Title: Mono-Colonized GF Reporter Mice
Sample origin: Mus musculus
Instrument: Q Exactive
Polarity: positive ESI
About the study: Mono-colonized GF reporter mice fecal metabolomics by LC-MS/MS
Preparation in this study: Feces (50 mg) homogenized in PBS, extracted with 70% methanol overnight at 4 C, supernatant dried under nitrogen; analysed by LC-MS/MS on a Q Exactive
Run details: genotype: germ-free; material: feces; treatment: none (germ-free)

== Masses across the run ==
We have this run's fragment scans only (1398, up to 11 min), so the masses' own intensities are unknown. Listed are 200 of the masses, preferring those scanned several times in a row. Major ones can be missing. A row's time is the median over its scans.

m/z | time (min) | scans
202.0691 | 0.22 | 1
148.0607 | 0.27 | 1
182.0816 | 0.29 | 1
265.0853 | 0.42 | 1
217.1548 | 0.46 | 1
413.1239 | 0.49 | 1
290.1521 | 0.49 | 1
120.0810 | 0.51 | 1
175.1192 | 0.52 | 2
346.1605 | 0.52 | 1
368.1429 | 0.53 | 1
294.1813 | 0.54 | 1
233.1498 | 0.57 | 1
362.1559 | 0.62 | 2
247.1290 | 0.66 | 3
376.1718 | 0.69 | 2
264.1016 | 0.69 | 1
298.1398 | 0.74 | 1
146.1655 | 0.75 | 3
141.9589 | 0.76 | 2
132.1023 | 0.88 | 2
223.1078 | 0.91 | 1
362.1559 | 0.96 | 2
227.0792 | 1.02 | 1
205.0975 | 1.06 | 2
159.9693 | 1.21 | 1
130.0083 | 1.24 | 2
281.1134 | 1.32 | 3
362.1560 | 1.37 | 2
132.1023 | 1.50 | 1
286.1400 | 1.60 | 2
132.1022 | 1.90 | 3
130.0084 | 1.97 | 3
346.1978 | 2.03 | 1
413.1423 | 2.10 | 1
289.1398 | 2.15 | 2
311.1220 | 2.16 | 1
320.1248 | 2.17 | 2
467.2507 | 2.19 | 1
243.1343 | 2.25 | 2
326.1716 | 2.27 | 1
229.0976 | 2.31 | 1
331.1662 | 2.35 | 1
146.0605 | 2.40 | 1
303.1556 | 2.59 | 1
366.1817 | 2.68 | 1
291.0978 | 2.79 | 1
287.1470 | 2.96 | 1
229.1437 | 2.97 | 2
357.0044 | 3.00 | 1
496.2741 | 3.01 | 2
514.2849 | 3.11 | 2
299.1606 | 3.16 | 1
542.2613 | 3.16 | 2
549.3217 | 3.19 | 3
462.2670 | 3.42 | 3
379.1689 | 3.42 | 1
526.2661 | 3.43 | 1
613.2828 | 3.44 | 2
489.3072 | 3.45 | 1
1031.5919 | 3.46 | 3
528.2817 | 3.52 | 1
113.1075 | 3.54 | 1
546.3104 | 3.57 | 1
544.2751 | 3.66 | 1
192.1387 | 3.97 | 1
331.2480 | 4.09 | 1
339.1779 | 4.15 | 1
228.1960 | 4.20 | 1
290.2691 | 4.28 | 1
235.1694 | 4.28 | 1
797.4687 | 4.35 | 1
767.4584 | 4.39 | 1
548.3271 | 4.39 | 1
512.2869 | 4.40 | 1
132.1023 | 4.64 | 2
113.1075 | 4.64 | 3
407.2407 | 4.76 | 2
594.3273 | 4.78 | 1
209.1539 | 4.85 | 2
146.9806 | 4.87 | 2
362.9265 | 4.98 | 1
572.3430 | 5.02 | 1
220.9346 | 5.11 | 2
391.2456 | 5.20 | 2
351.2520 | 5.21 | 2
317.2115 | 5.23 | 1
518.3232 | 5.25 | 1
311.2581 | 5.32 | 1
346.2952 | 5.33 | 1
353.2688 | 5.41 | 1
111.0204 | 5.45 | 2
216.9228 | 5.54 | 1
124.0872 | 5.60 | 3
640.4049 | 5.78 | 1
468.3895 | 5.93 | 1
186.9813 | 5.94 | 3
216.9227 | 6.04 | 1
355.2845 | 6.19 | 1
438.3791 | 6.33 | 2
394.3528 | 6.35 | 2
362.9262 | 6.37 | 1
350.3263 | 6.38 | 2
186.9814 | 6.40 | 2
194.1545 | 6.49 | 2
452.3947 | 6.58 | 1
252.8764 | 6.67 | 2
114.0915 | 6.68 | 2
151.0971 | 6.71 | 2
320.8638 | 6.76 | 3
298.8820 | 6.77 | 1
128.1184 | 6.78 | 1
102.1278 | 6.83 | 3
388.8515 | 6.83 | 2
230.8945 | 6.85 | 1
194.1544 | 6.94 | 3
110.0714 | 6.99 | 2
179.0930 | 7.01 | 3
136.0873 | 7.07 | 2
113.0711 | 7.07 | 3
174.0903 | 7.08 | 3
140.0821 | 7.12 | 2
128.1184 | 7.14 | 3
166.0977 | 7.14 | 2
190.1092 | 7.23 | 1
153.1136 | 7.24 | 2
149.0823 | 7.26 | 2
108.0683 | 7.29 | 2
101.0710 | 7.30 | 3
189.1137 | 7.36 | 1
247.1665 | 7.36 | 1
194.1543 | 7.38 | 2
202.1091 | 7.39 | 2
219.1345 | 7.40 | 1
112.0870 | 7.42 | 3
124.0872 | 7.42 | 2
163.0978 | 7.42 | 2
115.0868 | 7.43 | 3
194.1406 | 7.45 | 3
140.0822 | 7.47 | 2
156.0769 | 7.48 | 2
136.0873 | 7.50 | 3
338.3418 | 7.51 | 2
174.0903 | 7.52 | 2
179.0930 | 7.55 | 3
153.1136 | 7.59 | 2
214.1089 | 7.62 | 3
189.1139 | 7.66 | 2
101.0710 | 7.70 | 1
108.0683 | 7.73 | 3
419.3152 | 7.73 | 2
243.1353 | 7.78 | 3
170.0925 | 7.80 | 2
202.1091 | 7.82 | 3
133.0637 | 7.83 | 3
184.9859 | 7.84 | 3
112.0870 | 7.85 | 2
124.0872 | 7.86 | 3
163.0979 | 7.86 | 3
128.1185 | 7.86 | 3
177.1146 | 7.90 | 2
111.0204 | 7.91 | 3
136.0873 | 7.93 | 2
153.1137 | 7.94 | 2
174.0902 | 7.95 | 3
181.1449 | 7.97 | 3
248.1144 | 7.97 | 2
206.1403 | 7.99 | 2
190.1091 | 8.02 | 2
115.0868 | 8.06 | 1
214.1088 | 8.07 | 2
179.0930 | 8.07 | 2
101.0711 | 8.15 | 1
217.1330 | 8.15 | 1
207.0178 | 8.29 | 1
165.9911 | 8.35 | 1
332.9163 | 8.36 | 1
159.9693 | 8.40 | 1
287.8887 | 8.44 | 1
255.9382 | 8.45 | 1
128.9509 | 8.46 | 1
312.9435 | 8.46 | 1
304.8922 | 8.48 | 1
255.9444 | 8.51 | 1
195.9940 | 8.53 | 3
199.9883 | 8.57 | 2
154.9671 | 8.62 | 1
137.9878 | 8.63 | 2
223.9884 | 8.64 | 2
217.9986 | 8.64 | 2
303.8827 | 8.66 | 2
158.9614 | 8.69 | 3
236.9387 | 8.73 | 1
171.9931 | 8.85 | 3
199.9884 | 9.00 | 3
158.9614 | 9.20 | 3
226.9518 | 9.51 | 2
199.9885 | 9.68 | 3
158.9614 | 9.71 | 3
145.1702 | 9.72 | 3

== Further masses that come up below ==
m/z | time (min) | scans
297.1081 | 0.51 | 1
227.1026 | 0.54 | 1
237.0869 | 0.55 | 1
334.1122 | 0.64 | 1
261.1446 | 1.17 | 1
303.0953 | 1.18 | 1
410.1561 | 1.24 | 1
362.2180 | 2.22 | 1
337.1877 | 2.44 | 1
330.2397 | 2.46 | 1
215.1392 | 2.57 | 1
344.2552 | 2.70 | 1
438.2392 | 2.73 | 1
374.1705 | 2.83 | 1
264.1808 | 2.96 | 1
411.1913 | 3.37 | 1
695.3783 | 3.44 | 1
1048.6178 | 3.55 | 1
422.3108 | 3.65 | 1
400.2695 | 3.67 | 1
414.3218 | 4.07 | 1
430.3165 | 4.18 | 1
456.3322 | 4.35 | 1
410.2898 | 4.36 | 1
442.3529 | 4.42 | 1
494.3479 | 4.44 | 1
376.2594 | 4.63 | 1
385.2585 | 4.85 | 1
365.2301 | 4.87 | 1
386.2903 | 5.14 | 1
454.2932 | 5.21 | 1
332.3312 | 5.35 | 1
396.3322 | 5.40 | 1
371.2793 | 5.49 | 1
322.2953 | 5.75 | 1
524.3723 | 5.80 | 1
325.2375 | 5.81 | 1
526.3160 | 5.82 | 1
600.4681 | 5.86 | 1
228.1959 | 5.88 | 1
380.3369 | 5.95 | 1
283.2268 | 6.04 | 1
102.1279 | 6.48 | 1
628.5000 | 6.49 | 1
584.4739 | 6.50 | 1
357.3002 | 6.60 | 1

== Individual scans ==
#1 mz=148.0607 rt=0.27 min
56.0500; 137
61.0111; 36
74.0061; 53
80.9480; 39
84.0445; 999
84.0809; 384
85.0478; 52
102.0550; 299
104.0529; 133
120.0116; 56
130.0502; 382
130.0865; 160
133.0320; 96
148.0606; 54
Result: glutamic acid, NC(CCC(=O)O)C(=O)O; C5H9NO4, [M+H]+. No standard was run. Estimated probability 0.99. Class: Carboxylic acids and derivatives.
Peaks:
m/z 56.0500 C3H6N+ (loss of C2H4O4)
m/z 84.0445 C4H6NO+ (loss of CH2O2 + H2O)
m/z 102.0550 C4H8NO2+ (loss of CH2O2)
m/z 130.0502 C5H8NO3+ (loss of H2O)
m/z 148.0606 C5H10NO4+ (precursor)
Chance of each structure for C5H9NO4 [M+H]+:
glutamic acid, NC(CCC(=O)O)C(=O)O: 0.99
something else: 0.01

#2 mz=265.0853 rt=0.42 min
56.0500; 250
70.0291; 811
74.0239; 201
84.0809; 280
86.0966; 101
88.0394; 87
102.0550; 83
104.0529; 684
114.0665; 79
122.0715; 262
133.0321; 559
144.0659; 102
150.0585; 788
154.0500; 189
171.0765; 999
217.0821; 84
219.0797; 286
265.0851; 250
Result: [M+H]+ of C9H16N2O5S, probably CSCCC(NC(=O)CC(N)C(=O)O)C(=O)O. Estimated probability 0.79.
Peaks:
m/z 56.0500 C3H6N+
m/z 70.0291 C3H4NO+
m/z 74.0239 C2H4NO2+
m/z 84.0809 C5H10N+
m/z 86.0966 C5H12N+
m/z 88.0394 C3H6NO2+
m/z 102.0550 C4H8NO2+
m/z 104.0529 C4H10NS+
m/z 133.0321 C5H9O2S+
m/z 144.0659 C6H10NO3+
m/z 150.0585 C5H12NO2S+
m/z 154.0500 C7H8NO3+
m/z 171.0765 C7H11N2O3+ (loss of C2H6O2S)
m/z 217.0821 C8H13N2O5+ (loss of CH4S)
m/z 219.0797 C8H15N2O3S+ (loss of CH2O2)
m/z 265.0851 C9H17N2O5S+ (precursor)
Chance of each structure for C9H16N2O5S [M+H]+:
CSCCC(NC(=O)CC(N)C(=O)O)C(=O)O: 0.79
something else: 0.21

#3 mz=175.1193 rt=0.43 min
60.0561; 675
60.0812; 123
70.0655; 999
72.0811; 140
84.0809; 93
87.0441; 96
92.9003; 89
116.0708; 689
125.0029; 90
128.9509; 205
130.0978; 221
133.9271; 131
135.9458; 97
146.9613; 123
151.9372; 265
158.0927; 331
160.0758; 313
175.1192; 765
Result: Level 3: C6H14N4O2 | [M+H]+ | Arginine or isomer | N=C(N)NCCCC(N)C(=O)O.
Peaks:
m/z 70.0655 C4H8N+
m/z 72.0811 C4H10N+
m/z 116.0708 C5H10NO2+ (loss of CH5N3)
m/z 130.0978 C5H12N3O+ (loss of CH3NO)
m/z 158.0927 C6H12N3O2+ (loss of NH3)
m/z 175.1192 C6H15N4O2+ (precursor)

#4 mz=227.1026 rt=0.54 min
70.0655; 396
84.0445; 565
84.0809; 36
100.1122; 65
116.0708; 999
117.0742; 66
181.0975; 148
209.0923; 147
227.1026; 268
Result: C10H14N2O4, seen as [M+H]+. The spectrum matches PyroGlu-Pro, O=C1CCC(C(=O)N2CCCC2C(=O)O)N1 (MSI level 2). Stereochemistry is not determined.
Peaks:
m/z 70.0655 C4H8N+ pyrrolinium (proline/pyrrolidine immonium)
m/z 84.0445 C4H6NO+
m/z 84.0809 C5H10N+
m/z 116.0708 C5H10NO2+
m/z 181.0975 C9H13N2O2+ (loss of CH2O2)
m/z 209.0923 C10H13N2O3+ (loss of H2O)
m/z 227.1026 C10H15N2O4+ (precursor)

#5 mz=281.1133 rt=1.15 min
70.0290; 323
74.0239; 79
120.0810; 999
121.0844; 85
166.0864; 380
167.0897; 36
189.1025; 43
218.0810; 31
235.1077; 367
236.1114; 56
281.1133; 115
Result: Tentatively beta-aspartyl-phenylalanine, NC(CC(=O)NC(Cc1ccccc1)C(=O)O)C(=O)O (C13H16N2O5, [M+H]+). Estimated probability 0.62.
Peaks:
m/z 70.0290 C3H4NO+
m/z 74.0239 C2H4NO2+
m/z 120.0810 C8H10N+
m/z 166.0864 C9H12NO2+
m/z 189.1025 C11H13N2O+ (loss of C2H4O4)
m/z 235.1077 C12H15N2O3+ (loss of CH2O2)
m/z 281.1133 C13H17N2O5+ (precursor)
Chance of each structure for C13H16N2O5 [M+H]+:
beta-aspartyl-phenylalanine, NC(CC(=O)NC(Cc1ccccc1)C(=O)O)C(=O)O: 0.62
Asp-Phe, NC(CC(=O)O)C(=O)NC(Cc1ccccc1)C(=O)O: 0.05
something else: 0.33

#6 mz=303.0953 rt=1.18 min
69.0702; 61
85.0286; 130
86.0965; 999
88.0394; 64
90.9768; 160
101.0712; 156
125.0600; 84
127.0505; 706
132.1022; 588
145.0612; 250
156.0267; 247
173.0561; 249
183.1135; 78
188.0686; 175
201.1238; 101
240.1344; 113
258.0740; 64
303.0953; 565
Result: [M+Na]+ of C13H16N2O5; a weak lead is Asp-Phe, NC(CC(=O)O)C(=O)NC(Cc1ccccc1)C(=O)O or something close to it. Estimated probability 0.65. Class: Carboxylic acids and derivatives.
Peaks:
m/z 69.0702 C5H9+
m/z 85.0286 C4H5O2+
m/z 86.0965 C5H12N+
m/z 88.0394 C3H6NO2+
m/z 101.0712 C4H9N2O+
m/z 125.0600 C7H9O2+
m/z 127.0505 C5H7N2O2+
m/z 145.0612 C5H9N2O3+
m/z 156.0267 C4H7NNaO4+
m/z 173.0561 C6H9N2O4+
m/z 183.1135 C9H15N2O2+
m/z 188.0686 C9H11NNaO2+
m/z 258.0740 C12H13NNaO4+ (loss of CH3NO)
m/z 303.0953 C13H16N2NaO5+ (precursor)

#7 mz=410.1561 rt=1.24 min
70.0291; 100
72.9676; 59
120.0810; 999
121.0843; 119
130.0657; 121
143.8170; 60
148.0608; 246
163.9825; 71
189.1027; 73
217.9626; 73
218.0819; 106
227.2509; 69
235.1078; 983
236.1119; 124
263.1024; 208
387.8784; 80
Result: [M+H]+ of C18H23N3O8; a weak lead is Asp-Phe-Glu, NC(CC(=O)O)C(=O)NC(Cc1ccccc1)C(=O)NC(CCC(=O)O)C(=O)O or something close to it. Estimated probability 0.61.
Peaks:
m/z 70.0291 C3H4NO+
m/z 120.0810 C8H10N+
m/z 130.0657 C9H8N+
m/z 148.0608 C5H10NO4+
m/z 163.9825 C3H2NO7+
m/z 189.1027 C11H13N2O+
m/z 218.0819 C12H12NO3+
m/z 235.1078 C12H15N2O3+
m/z 263.1024 C13H15N2O4+

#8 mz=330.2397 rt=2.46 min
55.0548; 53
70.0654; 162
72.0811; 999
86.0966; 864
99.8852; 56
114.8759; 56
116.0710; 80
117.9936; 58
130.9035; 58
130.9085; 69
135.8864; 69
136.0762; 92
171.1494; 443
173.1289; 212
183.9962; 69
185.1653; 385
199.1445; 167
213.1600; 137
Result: [M+H]+ of C16H31N3O4; a weak lead is Val-Val-Ile, CCC(C)C(NC(=O)C(NC(=O)C(N)C(C)C)C(C)C)C(=O)O or something close to it. Estimated probability 0.52. Class: Polypeptides.
Peaks:
m/z 55.0548 C4H7+
m/z 70.0654 C4H8N+
m/z 72.0811 C4H10N+
m/z 86.0966 C5H12N+
m/z 116.0710 C5H10NO2+
m/z 136.0762 C8H10NO+
m/z 171.1494 C9H19N2O+
m/z 173.1289 C8H17N2O2+
m/z 185.1653 C10H21N2O+
m/z 199.1445 C10H19N2O2+
m/z 213.1600 C11H21N2O2+
Chance of each structure for C16H31N3O4 [M+H]+:
Val-Val-Ile, CCC(C)C(NC(=O)C(NC(=O)C(N)C(C)C)C(C)C)C(=O)O: 0.21
Val-Ile-Val, CCC(C)C(NC(=O)C(N)C(C)C)C(=O)NC(C(=O)O)C(C)C: 0.13
something else: 0.66

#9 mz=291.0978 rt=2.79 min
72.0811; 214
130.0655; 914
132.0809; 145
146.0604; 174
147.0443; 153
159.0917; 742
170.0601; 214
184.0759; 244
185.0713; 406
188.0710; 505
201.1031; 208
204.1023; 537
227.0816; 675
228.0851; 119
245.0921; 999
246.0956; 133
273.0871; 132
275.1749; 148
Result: Tentatively Malonyltryptophan, O=C(O)CC(=O)NC(Cc1c[nH]c2ccccc12)C(=O)O (C14H14N2O5, [M+H]+). Estimated probability 0.67. Class: Carboxylic acids and derivatives.
Peaks:
m/z 72.0811 C4H10N+
m/z 130.0655 C9H8N+
m/z 132.0809 C9H10N+
m/z 146.0604 C9H8NO+
m/z 147.0443 C9H7O2+
m/z 159.0917 C10H11N2+
m/z 170.0601 C11H8NO+
m/z 184.0759 C12H10NO+
m/z 185.0713 C11H9N2O+
m/z 188.0710 C11H10NO2+
m/z 201.1031 C12H13N2O+ (loss of C2H2O4)
m/z 204.1023 C12H14NO2+ (loss of C2HNO3)
m/z 227.0816 C13H11N2O2+ (loss of CH2O2 + H2O)
m/z 245.0921 C13H13N2O3+ (loss of CH2O2)
m/z 273.0871 C14H13N2O4+ (loss of H2O)
Chance of each structure for C14H14N2O5 [M+H]+:
Malonyltryptophan, O=C(O)CC(=O)NC(Cc1c[nH]c2ccccc12)C(=O)O: 0.67
something else: 0.33

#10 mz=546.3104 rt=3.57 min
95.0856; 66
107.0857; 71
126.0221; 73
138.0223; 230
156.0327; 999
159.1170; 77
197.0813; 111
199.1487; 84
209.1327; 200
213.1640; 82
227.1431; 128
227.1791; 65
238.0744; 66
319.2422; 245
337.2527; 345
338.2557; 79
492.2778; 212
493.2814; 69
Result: [M+H]+ of C27H47NO8S; a weak lead is CC(CCC(=O)NC(CO)CS(=O)(=O)O)C1CCC2C3C(O)CC4CC(O)CCC4(C)C3CC(O)C12C or something close to it. Estimated probability 0.52. Class: Steroids and steroid derivatives.
Peaks:
m/z 95.0856 C7H11+
m/z 107.0857 C8H11+
m/z 126.0221 C2H8NO3S+
m/z 138.0223 C3H8NO3S+
m/z 156.0327 C3H10NO4S+
m/z 159.1170 C12H15+
m/z 197.0813 C10H13O4+
m/z 199.1487 C15H19+
m/z 209.1327 C16H17+
m/z 213.1640 C16H21+
m/z 227.1431 C16H19O+
m/z 227.1791 C17H23+
m/z 238.0744 C8H16NO5S+
m/z 319.2422 C24H31+
m/z 337.2527 C24H33O+
m/z 492.2778 C27H42NO5S+ (loss of 3 H2O)
Chance of each structure for C27H47NO8S [M+H]+:
CC(CCC(=O)NC(CO)CS(=O)(=O)O)C1CCC2C3C(O)CC4CC(O)CCC4(C)C3CC(O)C12C: 0.41
something else: 0.59

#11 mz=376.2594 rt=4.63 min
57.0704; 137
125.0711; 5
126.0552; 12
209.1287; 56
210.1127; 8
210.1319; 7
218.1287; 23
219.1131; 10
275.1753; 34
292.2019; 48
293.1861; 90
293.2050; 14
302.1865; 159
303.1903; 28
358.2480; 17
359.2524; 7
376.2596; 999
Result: [M+H]+ of C21H33N3O3, probably CC(C)(C)C(=O)Nc1cc(NC(=O)C(C)(C)C)cc(NC(=O)C(C)(C)C)c1. Estimated probability 0.74.
Peaks:
m/z 57.0704 C4H9+
m/z 126.0552 C6H8NO2+
m/z 209.1287 C11H17N2O2+
m/z 210.1127 C11H16NO3+
m/z 218.1287 C12H16N3O+
m/z 219.1131 C12H15N2O2+
m/z 275.1753 C16H23N2O2+
m/z 292.2019 C16H26N3O2+ (loss of C5H8O)
m/z 293.1861 C16H25N2O3+ (loss of C5H9N)
m/z 302.1865 C17H24N3O2+ (loss of C4H10O)
m/z 358.2480 C21H32N3O2+ (loss of H2O)
m/z 376.2596 C21H34N3O3+ (precursor)
Chance of each structure for C21H33N3O3 [M+H]+:
CC(C)(C)C(=O)Nc1cc(NC(=O)C(C)(C)C)cc(NC(=O)C(C)(C)C)c1: 0.74
something else: 0.26

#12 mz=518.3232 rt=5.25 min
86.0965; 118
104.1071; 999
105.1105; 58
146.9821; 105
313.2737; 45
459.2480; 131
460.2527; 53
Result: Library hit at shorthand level: LPC 16:0 | C24H50NO7P | [M+Na]+.
Peaks:
m/z 86.0965 C5H12N+
m/z 104.1071 C5H14NO+
m/z 146.9821 C2H5NaO4P+
m/z 313.2737 C19H37O3+
m/z 459.2480 C21H41NaO7P+ (loss of C3H9N)

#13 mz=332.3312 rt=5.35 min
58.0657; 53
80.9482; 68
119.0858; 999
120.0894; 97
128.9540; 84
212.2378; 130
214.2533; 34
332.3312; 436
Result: Likely dodecyl-[(4-ethylphenyl)methyl]-dimethylazanium, CCCCCCCCCCCC[N+](C)(C)Cc1ccc(CC)cc1 or a close isomer (C23H42N, [M]+). Estimated probability 0.71.
Peaks:
m/z 58.0657 C3H8N+
m/z 119.0858 C9H11+
m/z 212.2378 C14H30N+
m/z 332.3312 C23H42N+ (precursor)

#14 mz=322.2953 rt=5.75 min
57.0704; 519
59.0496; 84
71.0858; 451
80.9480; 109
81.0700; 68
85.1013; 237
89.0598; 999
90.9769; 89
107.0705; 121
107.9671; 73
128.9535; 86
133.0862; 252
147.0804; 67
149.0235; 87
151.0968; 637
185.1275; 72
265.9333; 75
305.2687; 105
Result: Likely 2-[2-(2-undecoxyethoxy)ethoxy]ethanol, CCCCCCCCCCCOCCOCCOCCO or a close isomer (C17H36O4, [M+NH4]+). Estimated probability 0.71.
Peaks:
m/z 57.0704 C4H9+
m/z 59.0496 C3H7O+
m/z 71.0858 C5H11+
m/z 81.0700 C6H9+
m/z 85.1013 C6H13+
m/z 107.0705 C4H11O3+
m/z 151.0968 C6H15O4+
m/z 305.2687 C17H37O4+ (loss of NH3)

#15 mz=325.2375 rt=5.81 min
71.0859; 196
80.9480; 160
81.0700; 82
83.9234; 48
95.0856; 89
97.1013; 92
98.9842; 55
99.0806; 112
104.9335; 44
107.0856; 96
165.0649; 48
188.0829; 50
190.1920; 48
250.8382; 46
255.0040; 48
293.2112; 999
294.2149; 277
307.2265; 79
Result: Tentatively the lipid FA 18:3;O2 methyl ester (C19H32O4, [M+H]+). Estimated probability 0.64.
Peaks:
m/z 71.0859 C5H11+
m/z 81.0700 C6H9+
m/z 95.0856 C7H11+
m/z 97.1013 C7H13+
m/z 99.0806 C6H11O+
m/z 107.0856 C8H11+
m/z 293.2112 C18H29O3+ (loss of CH4O)
m/z 307.2265 C19H31O3+ (loss of H2O)

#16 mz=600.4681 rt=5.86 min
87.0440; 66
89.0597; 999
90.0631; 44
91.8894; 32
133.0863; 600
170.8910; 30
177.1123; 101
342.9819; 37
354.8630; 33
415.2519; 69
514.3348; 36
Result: Likely Polidocanol, CCCCCCCCCCCCOCCOCCOCCOCCOCCOCCOCCOCCOCCO or a close isomer (C30H62O10, [M+NH4]+). Estimated probability 0.86.
Peaks:
m/z 87.0440 C4H7O2+
m/z 89.0597 C4H9O2+
m/z 133.0863 C6H13O3+
m/z 177.1123 C8H17O4+

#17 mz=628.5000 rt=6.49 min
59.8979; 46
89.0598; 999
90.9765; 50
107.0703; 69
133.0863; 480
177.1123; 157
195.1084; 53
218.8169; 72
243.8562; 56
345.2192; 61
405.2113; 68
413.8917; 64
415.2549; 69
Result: [M+NH4]+ of C32H66O10; a weak lead is CCCCCCCCCCCCCCOCCOCCOCCOCCOCCOCCOCCOCCOCCO or something close to it. Estimated probability 0.64.
Peaks:
m/z 89.0598 C4H9O2+
m/z 107.0703 C4H11O3+
m/z 133.0863 C6H13O3+
m/z 177.1123 C8H17O4+
m/z 415.2549 C18H39O10+

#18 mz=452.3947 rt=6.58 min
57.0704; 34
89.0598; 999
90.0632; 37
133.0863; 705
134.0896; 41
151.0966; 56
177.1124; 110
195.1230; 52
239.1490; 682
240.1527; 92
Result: Likely CCCCCCCCCCCCCCOCCOCCOCCOCCOCCO or a close isomer (C24H50O6, [M+NH4]+). Estimated probability 0.74.
Peaks:
m/z 151.0966 C6H15O4+
m/z 195.1230 C8H19O5+
m/z 239.1490 C10H23O6+

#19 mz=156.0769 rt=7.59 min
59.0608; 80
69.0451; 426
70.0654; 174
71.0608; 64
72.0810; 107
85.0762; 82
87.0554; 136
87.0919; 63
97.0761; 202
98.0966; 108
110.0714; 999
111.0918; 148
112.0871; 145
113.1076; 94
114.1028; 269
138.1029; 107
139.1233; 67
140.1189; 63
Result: Tentatively histidine, NC(Cc1c[nH]cn1)C(=O)O (C6H9N3O2, [M+H]+). Estimated probability 0.63.
Peaks:
m/z 59.0608 C2H7N2+ (loss of C4H3NO2)
m/z 69.0451 C3H5N2+ (loss of C3H5NO2)
m/z 70.0654 C4H8N+ (loss of C2H2N2O2)
m/z 71.0608 C3H7N2+ (loss of C3H3NO2)
m/z 72.0810 C4H10N+ (loss of C2N2O2)
m/z 85.0762 C4H9N2+ (loss of C2HNO2)
m/z 87.0554 C3H7N2O+ (loss of C3H3NO)
m/z 97.0761 C5H9N2+ (loss of CHNO2)
m/z 110.0714 C5H8N3+ (loss of CH2O2)
m/z 112.0871 C5H10N3+ (loss of CO2)
Chance of each structure for C6H9N3O2 [M+H]+:
histidine, NC(Cc1c[nH]cn1)C(=O)O: 0.63
something else: 0.37

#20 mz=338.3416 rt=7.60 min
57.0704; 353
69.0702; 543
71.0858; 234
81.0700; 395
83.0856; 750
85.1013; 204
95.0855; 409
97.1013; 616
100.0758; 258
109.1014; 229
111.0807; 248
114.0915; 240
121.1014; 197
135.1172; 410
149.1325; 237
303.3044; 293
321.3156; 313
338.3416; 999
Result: Lipid FA 22:1 amide (C22H43NO, [M+H]+), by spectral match.
Peaks:
m/z 57.0704 C4H9+
m/z 69.0702 C5H9+
m/z 71.0858 C5H11+
m/z 81.0700 C6H9+
m/z 83.0856 C6H11+
m/z 85.1013 C6H13+
m/z 95.0855 C7H11+
m/z 97.1013 C7H13+
m/z 100.0758 C5H10NO+
m/z 109.1014 C8H13+
m/z 111.0807 C7H11O+
m/z 114.0915 C6H12NO+
m/z 121.1014 C9H13+
m/z 135.1172 C10H15+
m/z 149.1325 C11H17+
m/z 303.3044 C22H39+ (loss of H2O + NH3)
m/z 321.3156 C22H41O+ (loss of NH3)
m/z 338.3416 C22H44NO+ (precursor)

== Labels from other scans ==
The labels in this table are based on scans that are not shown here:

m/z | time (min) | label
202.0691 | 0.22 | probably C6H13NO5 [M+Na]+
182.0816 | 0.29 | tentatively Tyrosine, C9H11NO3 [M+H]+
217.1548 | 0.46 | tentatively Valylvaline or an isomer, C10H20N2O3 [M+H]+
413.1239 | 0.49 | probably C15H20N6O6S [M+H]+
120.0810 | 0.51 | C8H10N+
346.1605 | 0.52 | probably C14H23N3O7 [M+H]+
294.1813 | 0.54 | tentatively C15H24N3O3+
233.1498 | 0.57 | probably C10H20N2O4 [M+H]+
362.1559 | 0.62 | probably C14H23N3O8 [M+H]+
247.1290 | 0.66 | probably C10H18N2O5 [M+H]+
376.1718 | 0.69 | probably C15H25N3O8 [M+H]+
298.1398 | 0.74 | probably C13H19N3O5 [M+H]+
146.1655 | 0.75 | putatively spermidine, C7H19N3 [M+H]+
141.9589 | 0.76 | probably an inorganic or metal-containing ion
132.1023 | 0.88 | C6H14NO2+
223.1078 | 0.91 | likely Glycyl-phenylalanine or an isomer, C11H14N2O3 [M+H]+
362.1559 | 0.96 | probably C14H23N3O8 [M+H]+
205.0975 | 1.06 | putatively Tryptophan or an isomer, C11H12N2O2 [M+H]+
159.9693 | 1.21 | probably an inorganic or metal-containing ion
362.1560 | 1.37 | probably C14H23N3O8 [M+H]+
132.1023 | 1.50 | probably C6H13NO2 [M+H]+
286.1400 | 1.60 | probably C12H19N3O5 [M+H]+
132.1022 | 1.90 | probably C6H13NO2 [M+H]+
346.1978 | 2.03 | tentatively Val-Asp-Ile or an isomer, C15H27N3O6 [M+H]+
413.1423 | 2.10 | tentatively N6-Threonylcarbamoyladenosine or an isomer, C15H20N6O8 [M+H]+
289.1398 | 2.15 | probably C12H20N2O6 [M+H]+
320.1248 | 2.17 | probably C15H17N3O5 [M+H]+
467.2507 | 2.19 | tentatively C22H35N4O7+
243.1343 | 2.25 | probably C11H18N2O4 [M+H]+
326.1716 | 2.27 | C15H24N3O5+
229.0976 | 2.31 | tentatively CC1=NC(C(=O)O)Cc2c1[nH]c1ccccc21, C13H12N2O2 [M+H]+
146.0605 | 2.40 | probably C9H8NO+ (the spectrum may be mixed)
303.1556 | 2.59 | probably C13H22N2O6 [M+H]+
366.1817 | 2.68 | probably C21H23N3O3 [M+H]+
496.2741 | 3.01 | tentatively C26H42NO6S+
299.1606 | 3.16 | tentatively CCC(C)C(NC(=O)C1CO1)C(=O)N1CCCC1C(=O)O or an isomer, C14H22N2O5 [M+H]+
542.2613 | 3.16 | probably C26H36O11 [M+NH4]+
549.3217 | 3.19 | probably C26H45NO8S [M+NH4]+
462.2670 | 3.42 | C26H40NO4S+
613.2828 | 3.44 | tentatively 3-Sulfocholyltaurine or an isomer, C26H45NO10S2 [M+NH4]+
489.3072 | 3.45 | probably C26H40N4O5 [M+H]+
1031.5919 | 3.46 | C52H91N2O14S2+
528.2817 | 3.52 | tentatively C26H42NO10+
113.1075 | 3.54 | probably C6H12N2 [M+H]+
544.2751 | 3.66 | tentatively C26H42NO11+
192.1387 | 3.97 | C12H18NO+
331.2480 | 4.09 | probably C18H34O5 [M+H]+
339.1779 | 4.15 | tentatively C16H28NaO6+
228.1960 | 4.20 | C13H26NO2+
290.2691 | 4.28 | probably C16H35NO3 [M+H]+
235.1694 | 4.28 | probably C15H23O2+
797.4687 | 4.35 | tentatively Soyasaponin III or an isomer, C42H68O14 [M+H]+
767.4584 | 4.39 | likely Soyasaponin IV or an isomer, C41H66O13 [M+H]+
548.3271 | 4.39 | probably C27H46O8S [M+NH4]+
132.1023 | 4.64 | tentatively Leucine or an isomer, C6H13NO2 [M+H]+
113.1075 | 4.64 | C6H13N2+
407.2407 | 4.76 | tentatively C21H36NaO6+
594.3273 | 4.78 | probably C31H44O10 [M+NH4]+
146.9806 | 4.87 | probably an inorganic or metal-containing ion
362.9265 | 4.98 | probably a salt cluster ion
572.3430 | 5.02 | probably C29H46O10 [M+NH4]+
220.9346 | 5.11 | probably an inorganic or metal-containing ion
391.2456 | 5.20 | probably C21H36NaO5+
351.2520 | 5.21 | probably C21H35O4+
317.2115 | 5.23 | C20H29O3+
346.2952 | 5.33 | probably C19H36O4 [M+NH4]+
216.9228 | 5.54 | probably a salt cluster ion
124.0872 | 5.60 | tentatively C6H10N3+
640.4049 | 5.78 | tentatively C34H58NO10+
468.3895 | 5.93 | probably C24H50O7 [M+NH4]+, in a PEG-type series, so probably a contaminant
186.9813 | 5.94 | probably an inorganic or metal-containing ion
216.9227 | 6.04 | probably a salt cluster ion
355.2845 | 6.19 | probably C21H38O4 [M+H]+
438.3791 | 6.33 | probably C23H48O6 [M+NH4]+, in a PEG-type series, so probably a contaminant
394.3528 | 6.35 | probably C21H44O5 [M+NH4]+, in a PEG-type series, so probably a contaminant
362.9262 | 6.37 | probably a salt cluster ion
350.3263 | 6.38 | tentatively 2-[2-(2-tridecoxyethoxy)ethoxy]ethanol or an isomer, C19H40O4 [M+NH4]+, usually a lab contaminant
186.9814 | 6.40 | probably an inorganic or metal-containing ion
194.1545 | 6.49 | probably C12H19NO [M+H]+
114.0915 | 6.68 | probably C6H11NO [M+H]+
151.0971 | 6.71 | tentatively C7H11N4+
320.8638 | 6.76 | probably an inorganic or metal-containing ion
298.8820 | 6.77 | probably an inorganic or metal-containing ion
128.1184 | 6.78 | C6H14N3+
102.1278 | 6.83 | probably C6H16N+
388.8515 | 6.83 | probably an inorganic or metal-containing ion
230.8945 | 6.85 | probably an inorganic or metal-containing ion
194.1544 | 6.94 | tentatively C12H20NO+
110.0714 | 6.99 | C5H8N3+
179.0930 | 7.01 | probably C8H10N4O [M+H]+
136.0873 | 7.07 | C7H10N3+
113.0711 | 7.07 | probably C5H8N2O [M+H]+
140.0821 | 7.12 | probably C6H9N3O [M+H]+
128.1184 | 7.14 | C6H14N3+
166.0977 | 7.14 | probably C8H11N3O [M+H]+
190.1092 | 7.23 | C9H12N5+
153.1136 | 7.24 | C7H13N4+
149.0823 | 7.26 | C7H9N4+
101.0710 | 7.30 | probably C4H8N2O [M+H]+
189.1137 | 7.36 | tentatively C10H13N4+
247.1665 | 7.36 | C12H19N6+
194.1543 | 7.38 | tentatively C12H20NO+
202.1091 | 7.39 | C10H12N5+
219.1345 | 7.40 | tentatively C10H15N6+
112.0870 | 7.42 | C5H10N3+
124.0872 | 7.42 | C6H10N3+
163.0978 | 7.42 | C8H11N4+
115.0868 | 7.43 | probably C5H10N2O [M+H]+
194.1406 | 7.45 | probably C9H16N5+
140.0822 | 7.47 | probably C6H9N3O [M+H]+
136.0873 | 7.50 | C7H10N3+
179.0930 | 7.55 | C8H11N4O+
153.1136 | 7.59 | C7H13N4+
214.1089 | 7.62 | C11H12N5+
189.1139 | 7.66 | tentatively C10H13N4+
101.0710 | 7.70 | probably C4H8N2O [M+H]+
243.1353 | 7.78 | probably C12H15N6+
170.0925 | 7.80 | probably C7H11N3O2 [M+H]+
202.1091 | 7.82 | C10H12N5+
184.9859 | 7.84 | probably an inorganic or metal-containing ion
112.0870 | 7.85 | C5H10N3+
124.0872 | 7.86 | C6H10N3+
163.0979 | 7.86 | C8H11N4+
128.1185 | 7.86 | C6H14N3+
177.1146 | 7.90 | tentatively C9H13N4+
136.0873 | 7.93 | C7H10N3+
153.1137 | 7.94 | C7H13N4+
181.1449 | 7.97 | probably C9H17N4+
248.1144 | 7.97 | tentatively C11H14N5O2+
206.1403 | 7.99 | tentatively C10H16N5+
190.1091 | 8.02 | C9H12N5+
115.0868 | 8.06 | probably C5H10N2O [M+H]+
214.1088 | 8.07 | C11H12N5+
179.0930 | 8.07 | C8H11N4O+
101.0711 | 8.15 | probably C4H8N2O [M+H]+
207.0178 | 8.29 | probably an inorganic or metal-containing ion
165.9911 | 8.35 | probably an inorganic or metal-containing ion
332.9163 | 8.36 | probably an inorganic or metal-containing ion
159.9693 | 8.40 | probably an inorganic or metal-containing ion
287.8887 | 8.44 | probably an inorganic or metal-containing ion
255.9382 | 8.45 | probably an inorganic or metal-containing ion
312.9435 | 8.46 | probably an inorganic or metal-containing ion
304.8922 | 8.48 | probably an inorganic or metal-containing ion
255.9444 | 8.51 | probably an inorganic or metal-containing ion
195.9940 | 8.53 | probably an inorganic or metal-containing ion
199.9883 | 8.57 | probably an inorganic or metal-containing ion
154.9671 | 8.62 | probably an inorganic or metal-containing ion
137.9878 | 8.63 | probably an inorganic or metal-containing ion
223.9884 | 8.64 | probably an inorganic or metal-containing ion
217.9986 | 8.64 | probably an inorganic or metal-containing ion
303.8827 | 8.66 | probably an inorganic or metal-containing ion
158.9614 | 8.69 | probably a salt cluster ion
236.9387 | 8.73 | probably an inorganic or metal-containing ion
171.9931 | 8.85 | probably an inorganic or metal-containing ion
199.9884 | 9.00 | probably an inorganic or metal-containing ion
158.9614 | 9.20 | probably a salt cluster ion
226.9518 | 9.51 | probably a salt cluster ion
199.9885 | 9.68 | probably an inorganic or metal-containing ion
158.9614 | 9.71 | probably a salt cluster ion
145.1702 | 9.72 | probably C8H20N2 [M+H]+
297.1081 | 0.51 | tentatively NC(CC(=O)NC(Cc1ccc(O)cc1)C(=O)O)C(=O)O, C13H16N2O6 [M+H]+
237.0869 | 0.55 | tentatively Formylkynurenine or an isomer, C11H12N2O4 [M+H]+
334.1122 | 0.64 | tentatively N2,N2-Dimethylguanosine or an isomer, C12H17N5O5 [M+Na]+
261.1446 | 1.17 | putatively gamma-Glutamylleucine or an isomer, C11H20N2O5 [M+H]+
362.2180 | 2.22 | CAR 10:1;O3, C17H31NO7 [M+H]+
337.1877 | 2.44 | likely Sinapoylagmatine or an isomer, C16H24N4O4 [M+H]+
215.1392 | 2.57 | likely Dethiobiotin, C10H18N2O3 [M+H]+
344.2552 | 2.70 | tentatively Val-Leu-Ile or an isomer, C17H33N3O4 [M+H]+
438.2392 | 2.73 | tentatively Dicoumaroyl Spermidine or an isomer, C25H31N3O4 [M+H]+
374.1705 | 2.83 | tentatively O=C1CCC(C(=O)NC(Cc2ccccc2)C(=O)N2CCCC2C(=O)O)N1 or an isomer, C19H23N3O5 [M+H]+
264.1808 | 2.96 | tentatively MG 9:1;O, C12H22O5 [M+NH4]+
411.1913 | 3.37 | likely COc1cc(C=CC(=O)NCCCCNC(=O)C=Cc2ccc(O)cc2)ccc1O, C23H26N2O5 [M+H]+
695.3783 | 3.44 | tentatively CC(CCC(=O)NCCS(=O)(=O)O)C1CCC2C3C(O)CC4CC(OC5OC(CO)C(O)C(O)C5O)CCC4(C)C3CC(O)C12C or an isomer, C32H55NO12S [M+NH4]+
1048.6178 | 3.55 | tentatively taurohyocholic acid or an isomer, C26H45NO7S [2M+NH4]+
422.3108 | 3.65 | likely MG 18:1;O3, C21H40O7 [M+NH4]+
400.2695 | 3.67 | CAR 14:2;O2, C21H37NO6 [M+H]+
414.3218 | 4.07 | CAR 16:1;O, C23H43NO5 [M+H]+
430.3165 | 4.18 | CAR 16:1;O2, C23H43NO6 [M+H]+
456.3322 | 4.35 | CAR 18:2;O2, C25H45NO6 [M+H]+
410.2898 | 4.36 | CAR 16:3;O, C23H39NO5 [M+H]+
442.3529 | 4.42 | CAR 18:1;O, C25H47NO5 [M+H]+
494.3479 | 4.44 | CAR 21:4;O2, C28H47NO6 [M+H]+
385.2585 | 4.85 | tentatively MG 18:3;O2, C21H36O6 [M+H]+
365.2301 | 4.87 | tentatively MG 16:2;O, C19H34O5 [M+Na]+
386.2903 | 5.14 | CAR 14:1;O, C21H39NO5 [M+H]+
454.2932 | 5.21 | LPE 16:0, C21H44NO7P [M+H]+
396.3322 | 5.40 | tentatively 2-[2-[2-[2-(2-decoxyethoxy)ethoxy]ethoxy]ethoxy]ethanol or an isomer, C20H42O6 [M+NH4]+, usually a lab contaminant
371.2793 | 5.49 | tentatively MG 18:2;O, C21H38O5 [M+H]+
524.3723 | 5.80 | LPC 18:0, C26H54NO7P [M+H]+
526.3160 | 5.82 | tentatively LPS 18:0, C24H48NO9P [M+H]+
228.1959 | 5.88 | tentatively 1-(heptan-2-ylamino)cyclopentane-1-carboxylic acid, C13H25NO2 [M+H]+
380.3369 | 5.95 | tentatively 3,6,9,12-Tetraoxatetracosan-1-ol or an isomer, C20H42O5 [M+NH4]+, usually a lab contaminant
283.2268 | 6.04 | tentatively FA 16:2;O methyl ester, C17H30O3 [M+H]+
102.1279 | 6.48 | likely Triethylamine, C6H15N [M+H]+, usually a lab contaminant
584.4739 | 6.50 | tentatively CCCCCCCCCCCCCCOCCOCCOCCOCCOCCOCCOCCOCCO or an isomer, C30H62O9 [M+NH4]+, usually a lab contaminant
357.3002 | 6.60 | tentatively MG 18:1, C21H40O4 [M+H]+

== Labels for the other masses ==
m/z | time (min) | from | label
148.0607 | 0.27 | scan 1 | glutamic acid, C5H9NO4 [M+H]+
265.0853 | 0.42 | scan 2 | likely CSCCC(NC(=O)CC(N)C(=O)O)C(=O)O, C9H16N2O5S [M+H]+
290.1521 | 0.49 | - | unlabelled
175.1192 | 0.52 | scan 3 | tentatively Arginine or an isomer, C6H14N4O2 [M+H]+
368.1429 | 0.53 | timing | probably [M+Na]+ of the molecule that gives 346.1605 (C14H23N3O7)
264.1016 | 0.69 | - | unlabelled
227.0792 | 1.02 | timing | probably [M+Na]+ of the molecule that gives 205.0975 (putatively Tryptophan or an isomer)
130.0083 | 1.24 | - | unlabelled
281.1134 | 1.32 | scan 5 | tentatively beta-aspartyl-phenylalanine, C13H16N2O5 [M+H]+
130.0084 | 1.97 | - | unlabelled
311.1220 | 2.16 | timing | probably [M+Na]+ of the molecule that gives 289.1398 (C12H20N2O6)
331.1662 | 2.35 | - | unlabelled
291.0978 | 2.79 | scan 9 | tentatively Malonyltryptophan, C14H14N2O5 [M+H]+
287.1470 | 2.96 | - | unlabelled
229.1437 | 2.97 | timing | probably [M+H-H2O]+ of the molecule that gives 264.1808 (tentatively MG 9:1;O)
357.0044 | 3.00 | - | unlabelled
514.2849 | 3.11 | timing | probably [M+H-H2O]+ of the molecule that gives 549.3217 (C26H45NO8S)
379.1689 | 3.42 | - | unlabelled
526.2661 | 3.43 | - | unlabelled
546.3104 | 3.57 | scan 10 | tentatively CC(CCC(=O)NC(CO)CS(=O)(=O)O)C1CCC2C3C(O)CC4CC(O)CCC4(C)C3CC(O)C12C or an isomer, C27H47NO8S [M+H]+
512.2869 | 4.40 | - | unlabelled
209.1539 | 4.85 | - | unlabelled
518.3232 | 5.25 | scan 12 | putatively LPC 16:0, C24H50NO7P [M+Na]+
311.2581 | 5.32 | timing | probably [M+H-H2O]+ of the molecule that gives 346.2952 (C19H36O4)
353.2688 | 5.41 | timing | probably [M+H-H2O]+ of the molecule that gives 371.2793 (tentatively MG 18:2;O)
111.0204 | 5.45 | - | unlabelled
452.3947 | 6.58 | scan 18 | likely CCCCCCCCCCCCCCOCCOCCOCCOCCOCCO or an isomer, C24H50O6 [M+NH4]+, usually a lab contaminant
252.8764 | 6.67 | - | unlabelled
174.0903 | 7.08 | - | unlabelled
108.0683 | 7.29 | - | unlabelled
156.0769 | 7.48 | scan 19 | tentatively histidine, C6H9N3O2 [M+H]+
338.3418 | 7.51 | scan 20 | putatively FA 22:1 amide, C22H43NO [M+H]+, usually a lab contaminant
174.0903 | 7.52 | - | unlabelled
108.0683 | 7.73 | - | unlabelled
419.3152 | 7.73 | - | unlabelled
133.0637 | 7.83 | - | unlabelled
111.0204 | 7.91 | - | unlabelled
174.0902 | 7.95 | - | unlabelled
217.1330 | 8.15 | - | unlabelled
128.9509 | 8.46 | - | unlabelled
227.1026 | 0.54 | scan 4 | putatively PyroGlu-Pro, C10H14N2O4 [M+H]+
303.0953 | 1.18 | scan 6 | tentatively Asp-Phe or an isomer, C13H16N2O5 [M+Na]+
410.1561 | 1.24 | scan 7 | tentatively Asp-Phe-Glu or an isomer, C18H23N3O8 [M+H]+
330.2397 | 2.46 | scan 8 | tentatively Val-Val-Ile or an isomer, C16H31N3O4 [M+H]+
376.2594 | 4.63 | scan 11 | likely CC(C)(C)C(=O)Nc1cc(NC(=O)C(C)(C)C)cc(NC(=O)C(C)(C)C)c1, C21H33N3O3 [M+H]+, usually a lab contaminant
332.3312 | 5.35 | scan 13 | likely dodecyl-[(4-ethylphenyl)methyl]-dimethylazanium or an isomer, C23H42N [M]+, usually a lab contaminant
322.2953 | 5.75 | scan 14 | likely 2-[2-(2-undecoxyethoxy)ethoxy]ethanol or an isomer, C17H36O4 [M+NH4]+, usually a lab contaminant
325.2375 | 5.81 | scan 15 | tentatively FA 18:3;O2 methyl ester, C19H32O4 [M+H]+
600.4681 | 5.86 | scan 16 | likely Polidocanol or an isomer, C30H62O10 [M+NH4]+, usually a lab contaminant
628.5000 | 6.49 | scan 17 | tentatively CCCCCCCCCCCCCCOCCOCCOCCOCCOCCOCCOCCOCCOCCO or an isomer, C32H66O10 [M+NH4]+, usually a lab contaminant

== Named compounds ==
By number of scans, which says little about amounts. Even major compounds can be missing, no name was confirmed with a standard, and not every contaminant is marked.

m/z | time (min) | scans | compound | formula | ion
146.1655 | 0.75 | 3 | putatively spermidine | C7H19N3 | [M+H]+
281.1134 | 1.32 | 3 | tentatively beta-aspartyl-phenylalanine | C13H16N2O5 | [M+H]+
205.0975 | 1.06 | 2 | putatively Tryptophan or an isomer | C11H12N2O2 | [M+H]+
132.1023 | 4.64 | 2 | tentatively Leucine or an isomer | C6H13NO2 | [M+H]+
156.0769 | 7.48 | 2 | tentatively histidine | C6H9N3O2 | [M+H]+
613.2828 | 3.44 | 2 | tentatively 3-Sulfocholyltaurine or an isomer | C26H45NO10S2 | [M+NH4]+
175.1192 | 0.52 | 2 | tentatively Arginine or an isomer | C6H14N4O2 | [M+H]+
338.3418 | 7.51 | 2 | putatively FA 22:1 amide, usually a lab contaminant | C22H43NO | [M+H]+
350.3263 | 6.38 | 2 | tentatively 2-[2-(2-tridecoxyethoxy)ethoxy]ethanol or an isomer, usually a lab contaminant | C19H40O4 | [M+NH4]+
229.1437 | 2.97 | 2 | tentatively MG 9:1;O | C12H22O5 | probably [M+H-H2O]+
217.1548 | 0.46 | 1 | tentatively Valylvaline or an isomer | C10H20N2O3 | [M+H]+
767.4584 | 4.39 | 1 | likely Soyasaponin IV or an isomer | C41H66O13 | [M+H]+
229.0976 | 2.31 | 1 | tentatively CC1=NC(C(=O)O)Cc2c1[nH]c1ccccc21 | C13H12N2O2 | [M+H]+
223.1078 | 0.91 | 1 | likely Glycyl-phenylalanine or an isomer | C11H14N2O3 | [M+H]+
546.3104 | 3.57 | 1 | tentatively CC(CCC(=O)NC(CO)CS(=O)(=O)O)C1CCC2C3C(O)CC4CC(O)CCC4(C)C3CC(O)C12C or an isomer | C27H47NO8S | [M+H]+
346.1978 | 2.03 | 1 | tentatively Val-Asp-Ile or an isomer | C15H27N3O6 | [M+H]+
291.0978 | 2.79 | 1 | tentatively Malonyltryptophan | C14H14N2O5 | [M+H]+
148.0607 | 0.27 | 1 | glutamic acid | C5H9NO4 | [M+H]+
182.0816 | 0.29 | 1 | tentatively Tyrosine | C9H11NO3 | [M+H]+
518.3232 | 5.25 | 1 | putatively LPC 16:0 | C24H50NO7P | [M+Na]+
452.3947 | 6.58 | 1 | likely CCCCCCCCCCCCCCOCCOCCOCCOCCOCCO or an isomer, usually a lab contaminant | C24H50O6 | [M+NH4]+
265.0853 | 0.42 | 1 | likely CSCCC(NC(=O)CC(N)C(=O)O)C(=O)O | C9H16N2O5S | [M+H]+
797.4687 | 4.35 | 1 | tentatively Soyasaponin III or an isomer | C42H68O14 | [M+H]+
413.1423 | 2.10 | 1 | tentatively N6-Threonylcarbamoyladenosine or an isomer | C15H20N6O8 | [M+H]+
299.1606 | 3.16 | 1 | tentatively CCC(C)C(NC(=O)C1CO1)C(=O)N1CCCC1C(=O)O or an isomer | C14H22N2O5 | [M+H]+
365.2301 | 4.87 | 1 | tentatively MG 16:2;O | C19H34O5 | [M+Na]+
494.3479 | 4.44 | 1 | CAR 21:4;O2 | C28H47NO6 | [M+H]+
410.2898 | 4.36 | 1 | CAR 16:3;O | C23H39NO5 | [M+H]+
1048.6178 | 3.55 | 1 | tentatively taurohyocholic acid or an isomer | C26H45NO7S | [2M+NH4]+
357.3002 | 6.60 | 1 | tentatively MG 18:1 | C21H40O4 | [M+H]+
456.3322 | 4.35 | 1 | CAR 18:2;O2 | C25H45NO6 | [M+H]+
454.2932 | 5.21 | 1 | LPE 16:0 | C21H44NO7P | [M+H]+
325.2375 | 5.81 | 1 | tentatively FA 18:3;O2 methyl ester | C19H32O4 | [M+H]+
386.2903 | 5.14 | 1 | CAR 14:1;O | C21H39NO5 | [M+H]+
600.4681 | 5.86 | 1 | likely Polidocanol or an isomer, usually a lab contaminant | C30H62O10 | [M+NH4]+
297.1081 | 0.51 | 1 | tentatively NC(CC(=O)NC(Cc1ccc(O)cc1)C(=O)O)C(=O)O | C13H16N2O6 | [M+H]+
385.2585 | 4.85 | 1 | tentatively MG 18:3;O2 | C21H36O6 | [M+H]+
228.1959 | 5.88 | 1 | tentatively 1-(heptan-2-ylamino)cyclopentane-1-carboxylic acid | C13H25NO2 | [M+H]+
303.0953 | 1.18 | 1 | tentatively Asp-Phe or an isomer | C13H16N2O5 | [M+Na]+
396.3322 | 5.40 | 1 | tentatively 2-[2-[2-[2-(2-decoxyethoxy)ethoxy]ethoxy]ethoxy]ethanol or an isomer, usually a lab contaminant | C20H42O6 | [M+NH4]+
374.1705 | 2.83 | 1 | tentatively O=C1CCC(C(=O)NC(Cc2ccccc2)C(=O)N2CCCC2C(=O)O)N1 or an isomer | C19H23N3O5 | [M+H]+
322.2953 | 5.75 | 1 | likely 2-[2-(2-undecoxyethoxy)ethoxy]ethanol or an isomer, usually a lab contaminant | C17H36O4 | [M+NH4]+
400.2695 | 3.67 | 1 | CAR 14:2;O2 | C21H37NO6 | [M+H]+
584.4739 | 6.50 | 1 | tentatively CCCCCCCCCCCCCCOCCOCCOCCOCCOCCOCCOCCOCCO or an isomer, usually a lab contaminant | C30H62O9 | [M+NH4]+
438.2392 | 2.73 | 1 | tentatively Dicoumaroyl Spermidine or an isomer | C25H31N3O4 | [M+H]+
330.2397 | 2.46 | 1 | tentatively Val-Val-Ile or an isomer | C16H31N3O4 | [M+H]+
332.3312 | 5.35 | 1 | likely dodecyl-[(4-ethylphenyl)methyl]-dimethylazanium or an isomer, usually a lab contaminant | C23H42N | [M]+
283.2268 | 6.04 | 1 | tentatively FA 16:2;O methyl ester | C17H30O3 | [M+H]+
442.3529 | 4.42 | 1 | CAR 18:1;O | C25H47NO5 | [M+H]+
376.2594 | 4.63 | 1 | likely CC(C)(C)C(=O)Nc1cc(NC(=O)C(C)(C)C)cc(NC(=O)C(C)(C)C)c1, usually a lab contaminant | C21H33N3O3 | [M+H]+
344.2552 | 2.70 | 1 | tentatively Val-Leu-Ile or an isomer | C17H33N3O4 | [M+H]+
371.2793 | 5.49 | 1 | tentatively MG 18:2;O | C21H38O5 | [M+H]+
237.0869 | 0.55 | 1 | tentatively Formylkynurenine or an isomer | C11H12N2O4 | [M+H]+
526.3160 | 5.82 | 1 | tentatively LPS 18:0 | C24H48NO9P | [M+H]+
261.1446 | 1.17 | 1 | putatively gamma-Glutamylleucine or an isomer | C11H20N2O5 | [M+H]+
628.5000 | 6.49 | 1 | tentatively CCCCCCCCCCCCCCOCCOCCOCCOCCOCCOCCOCCOCCOCCO or an isomer, usually a lab contaminant | C32H66O10 | [M+NH4]+
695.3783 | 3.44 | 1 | tentatively CC(CCC(=O)NCCS(=O)(=O)O)C1CCC2C3C(O)CC4CC(OC5OC(CO)C(O)C(O)C5O)CCC4(C)C3CC(O)C12C or an isomer | C32H55NO12S | [M+NH4]+
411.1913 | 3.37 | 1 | likely COc1cc(C=CC(=O)NCCCCNC(=O)C=Cc2ccc(O)cc2)ccc1O | C23H26N2O5 | [M+H]+
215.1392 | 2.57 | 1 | likely Dethiobiotin | C10H18N2O3 | [M+H]+
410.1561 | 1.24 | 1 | tentatively Asp-Phe-Glu or an isomer | C18H23N3O8 | [M+H]+
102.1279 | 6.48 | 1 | likely Triethylamine, usually a lab contaminant | C6H15N | [M+H]+
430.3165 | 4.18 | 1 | CAR 16:1;O2 | C23H43NO6 | [M+H]+
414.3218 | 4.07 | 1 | CAR 16:1;O | C23H43NO5 | [M+H]+
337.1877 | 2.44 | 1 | likely Sinapoylagmatine or an isomer | C16H24N4O4 | [M+H]+
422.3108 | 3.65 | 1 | likely MG 18:1;O3 | C21H40O7 | [M+NH4]+
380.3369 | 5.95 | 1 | tentatively 3,6,9,12-Tetraoxatetracosan-1-ol or an isomer, usually a lab contaminant | C20H42O5 | [M+NH4]+
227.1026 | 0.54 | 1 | putatively PyroGlu-Pro | C10H14N2O4 | [M+H]+
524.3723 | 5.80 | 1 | LPC 18:0 | C26H54NO7P | [M+H]+
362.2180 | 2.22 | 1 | CAR 10:1;O3 | C17H31NO7 | [M+H]+
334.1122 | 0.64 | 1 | tentatively N2,N2-Dimethylguanosine or an isomer | C12H17N5O5 | [M+Na]+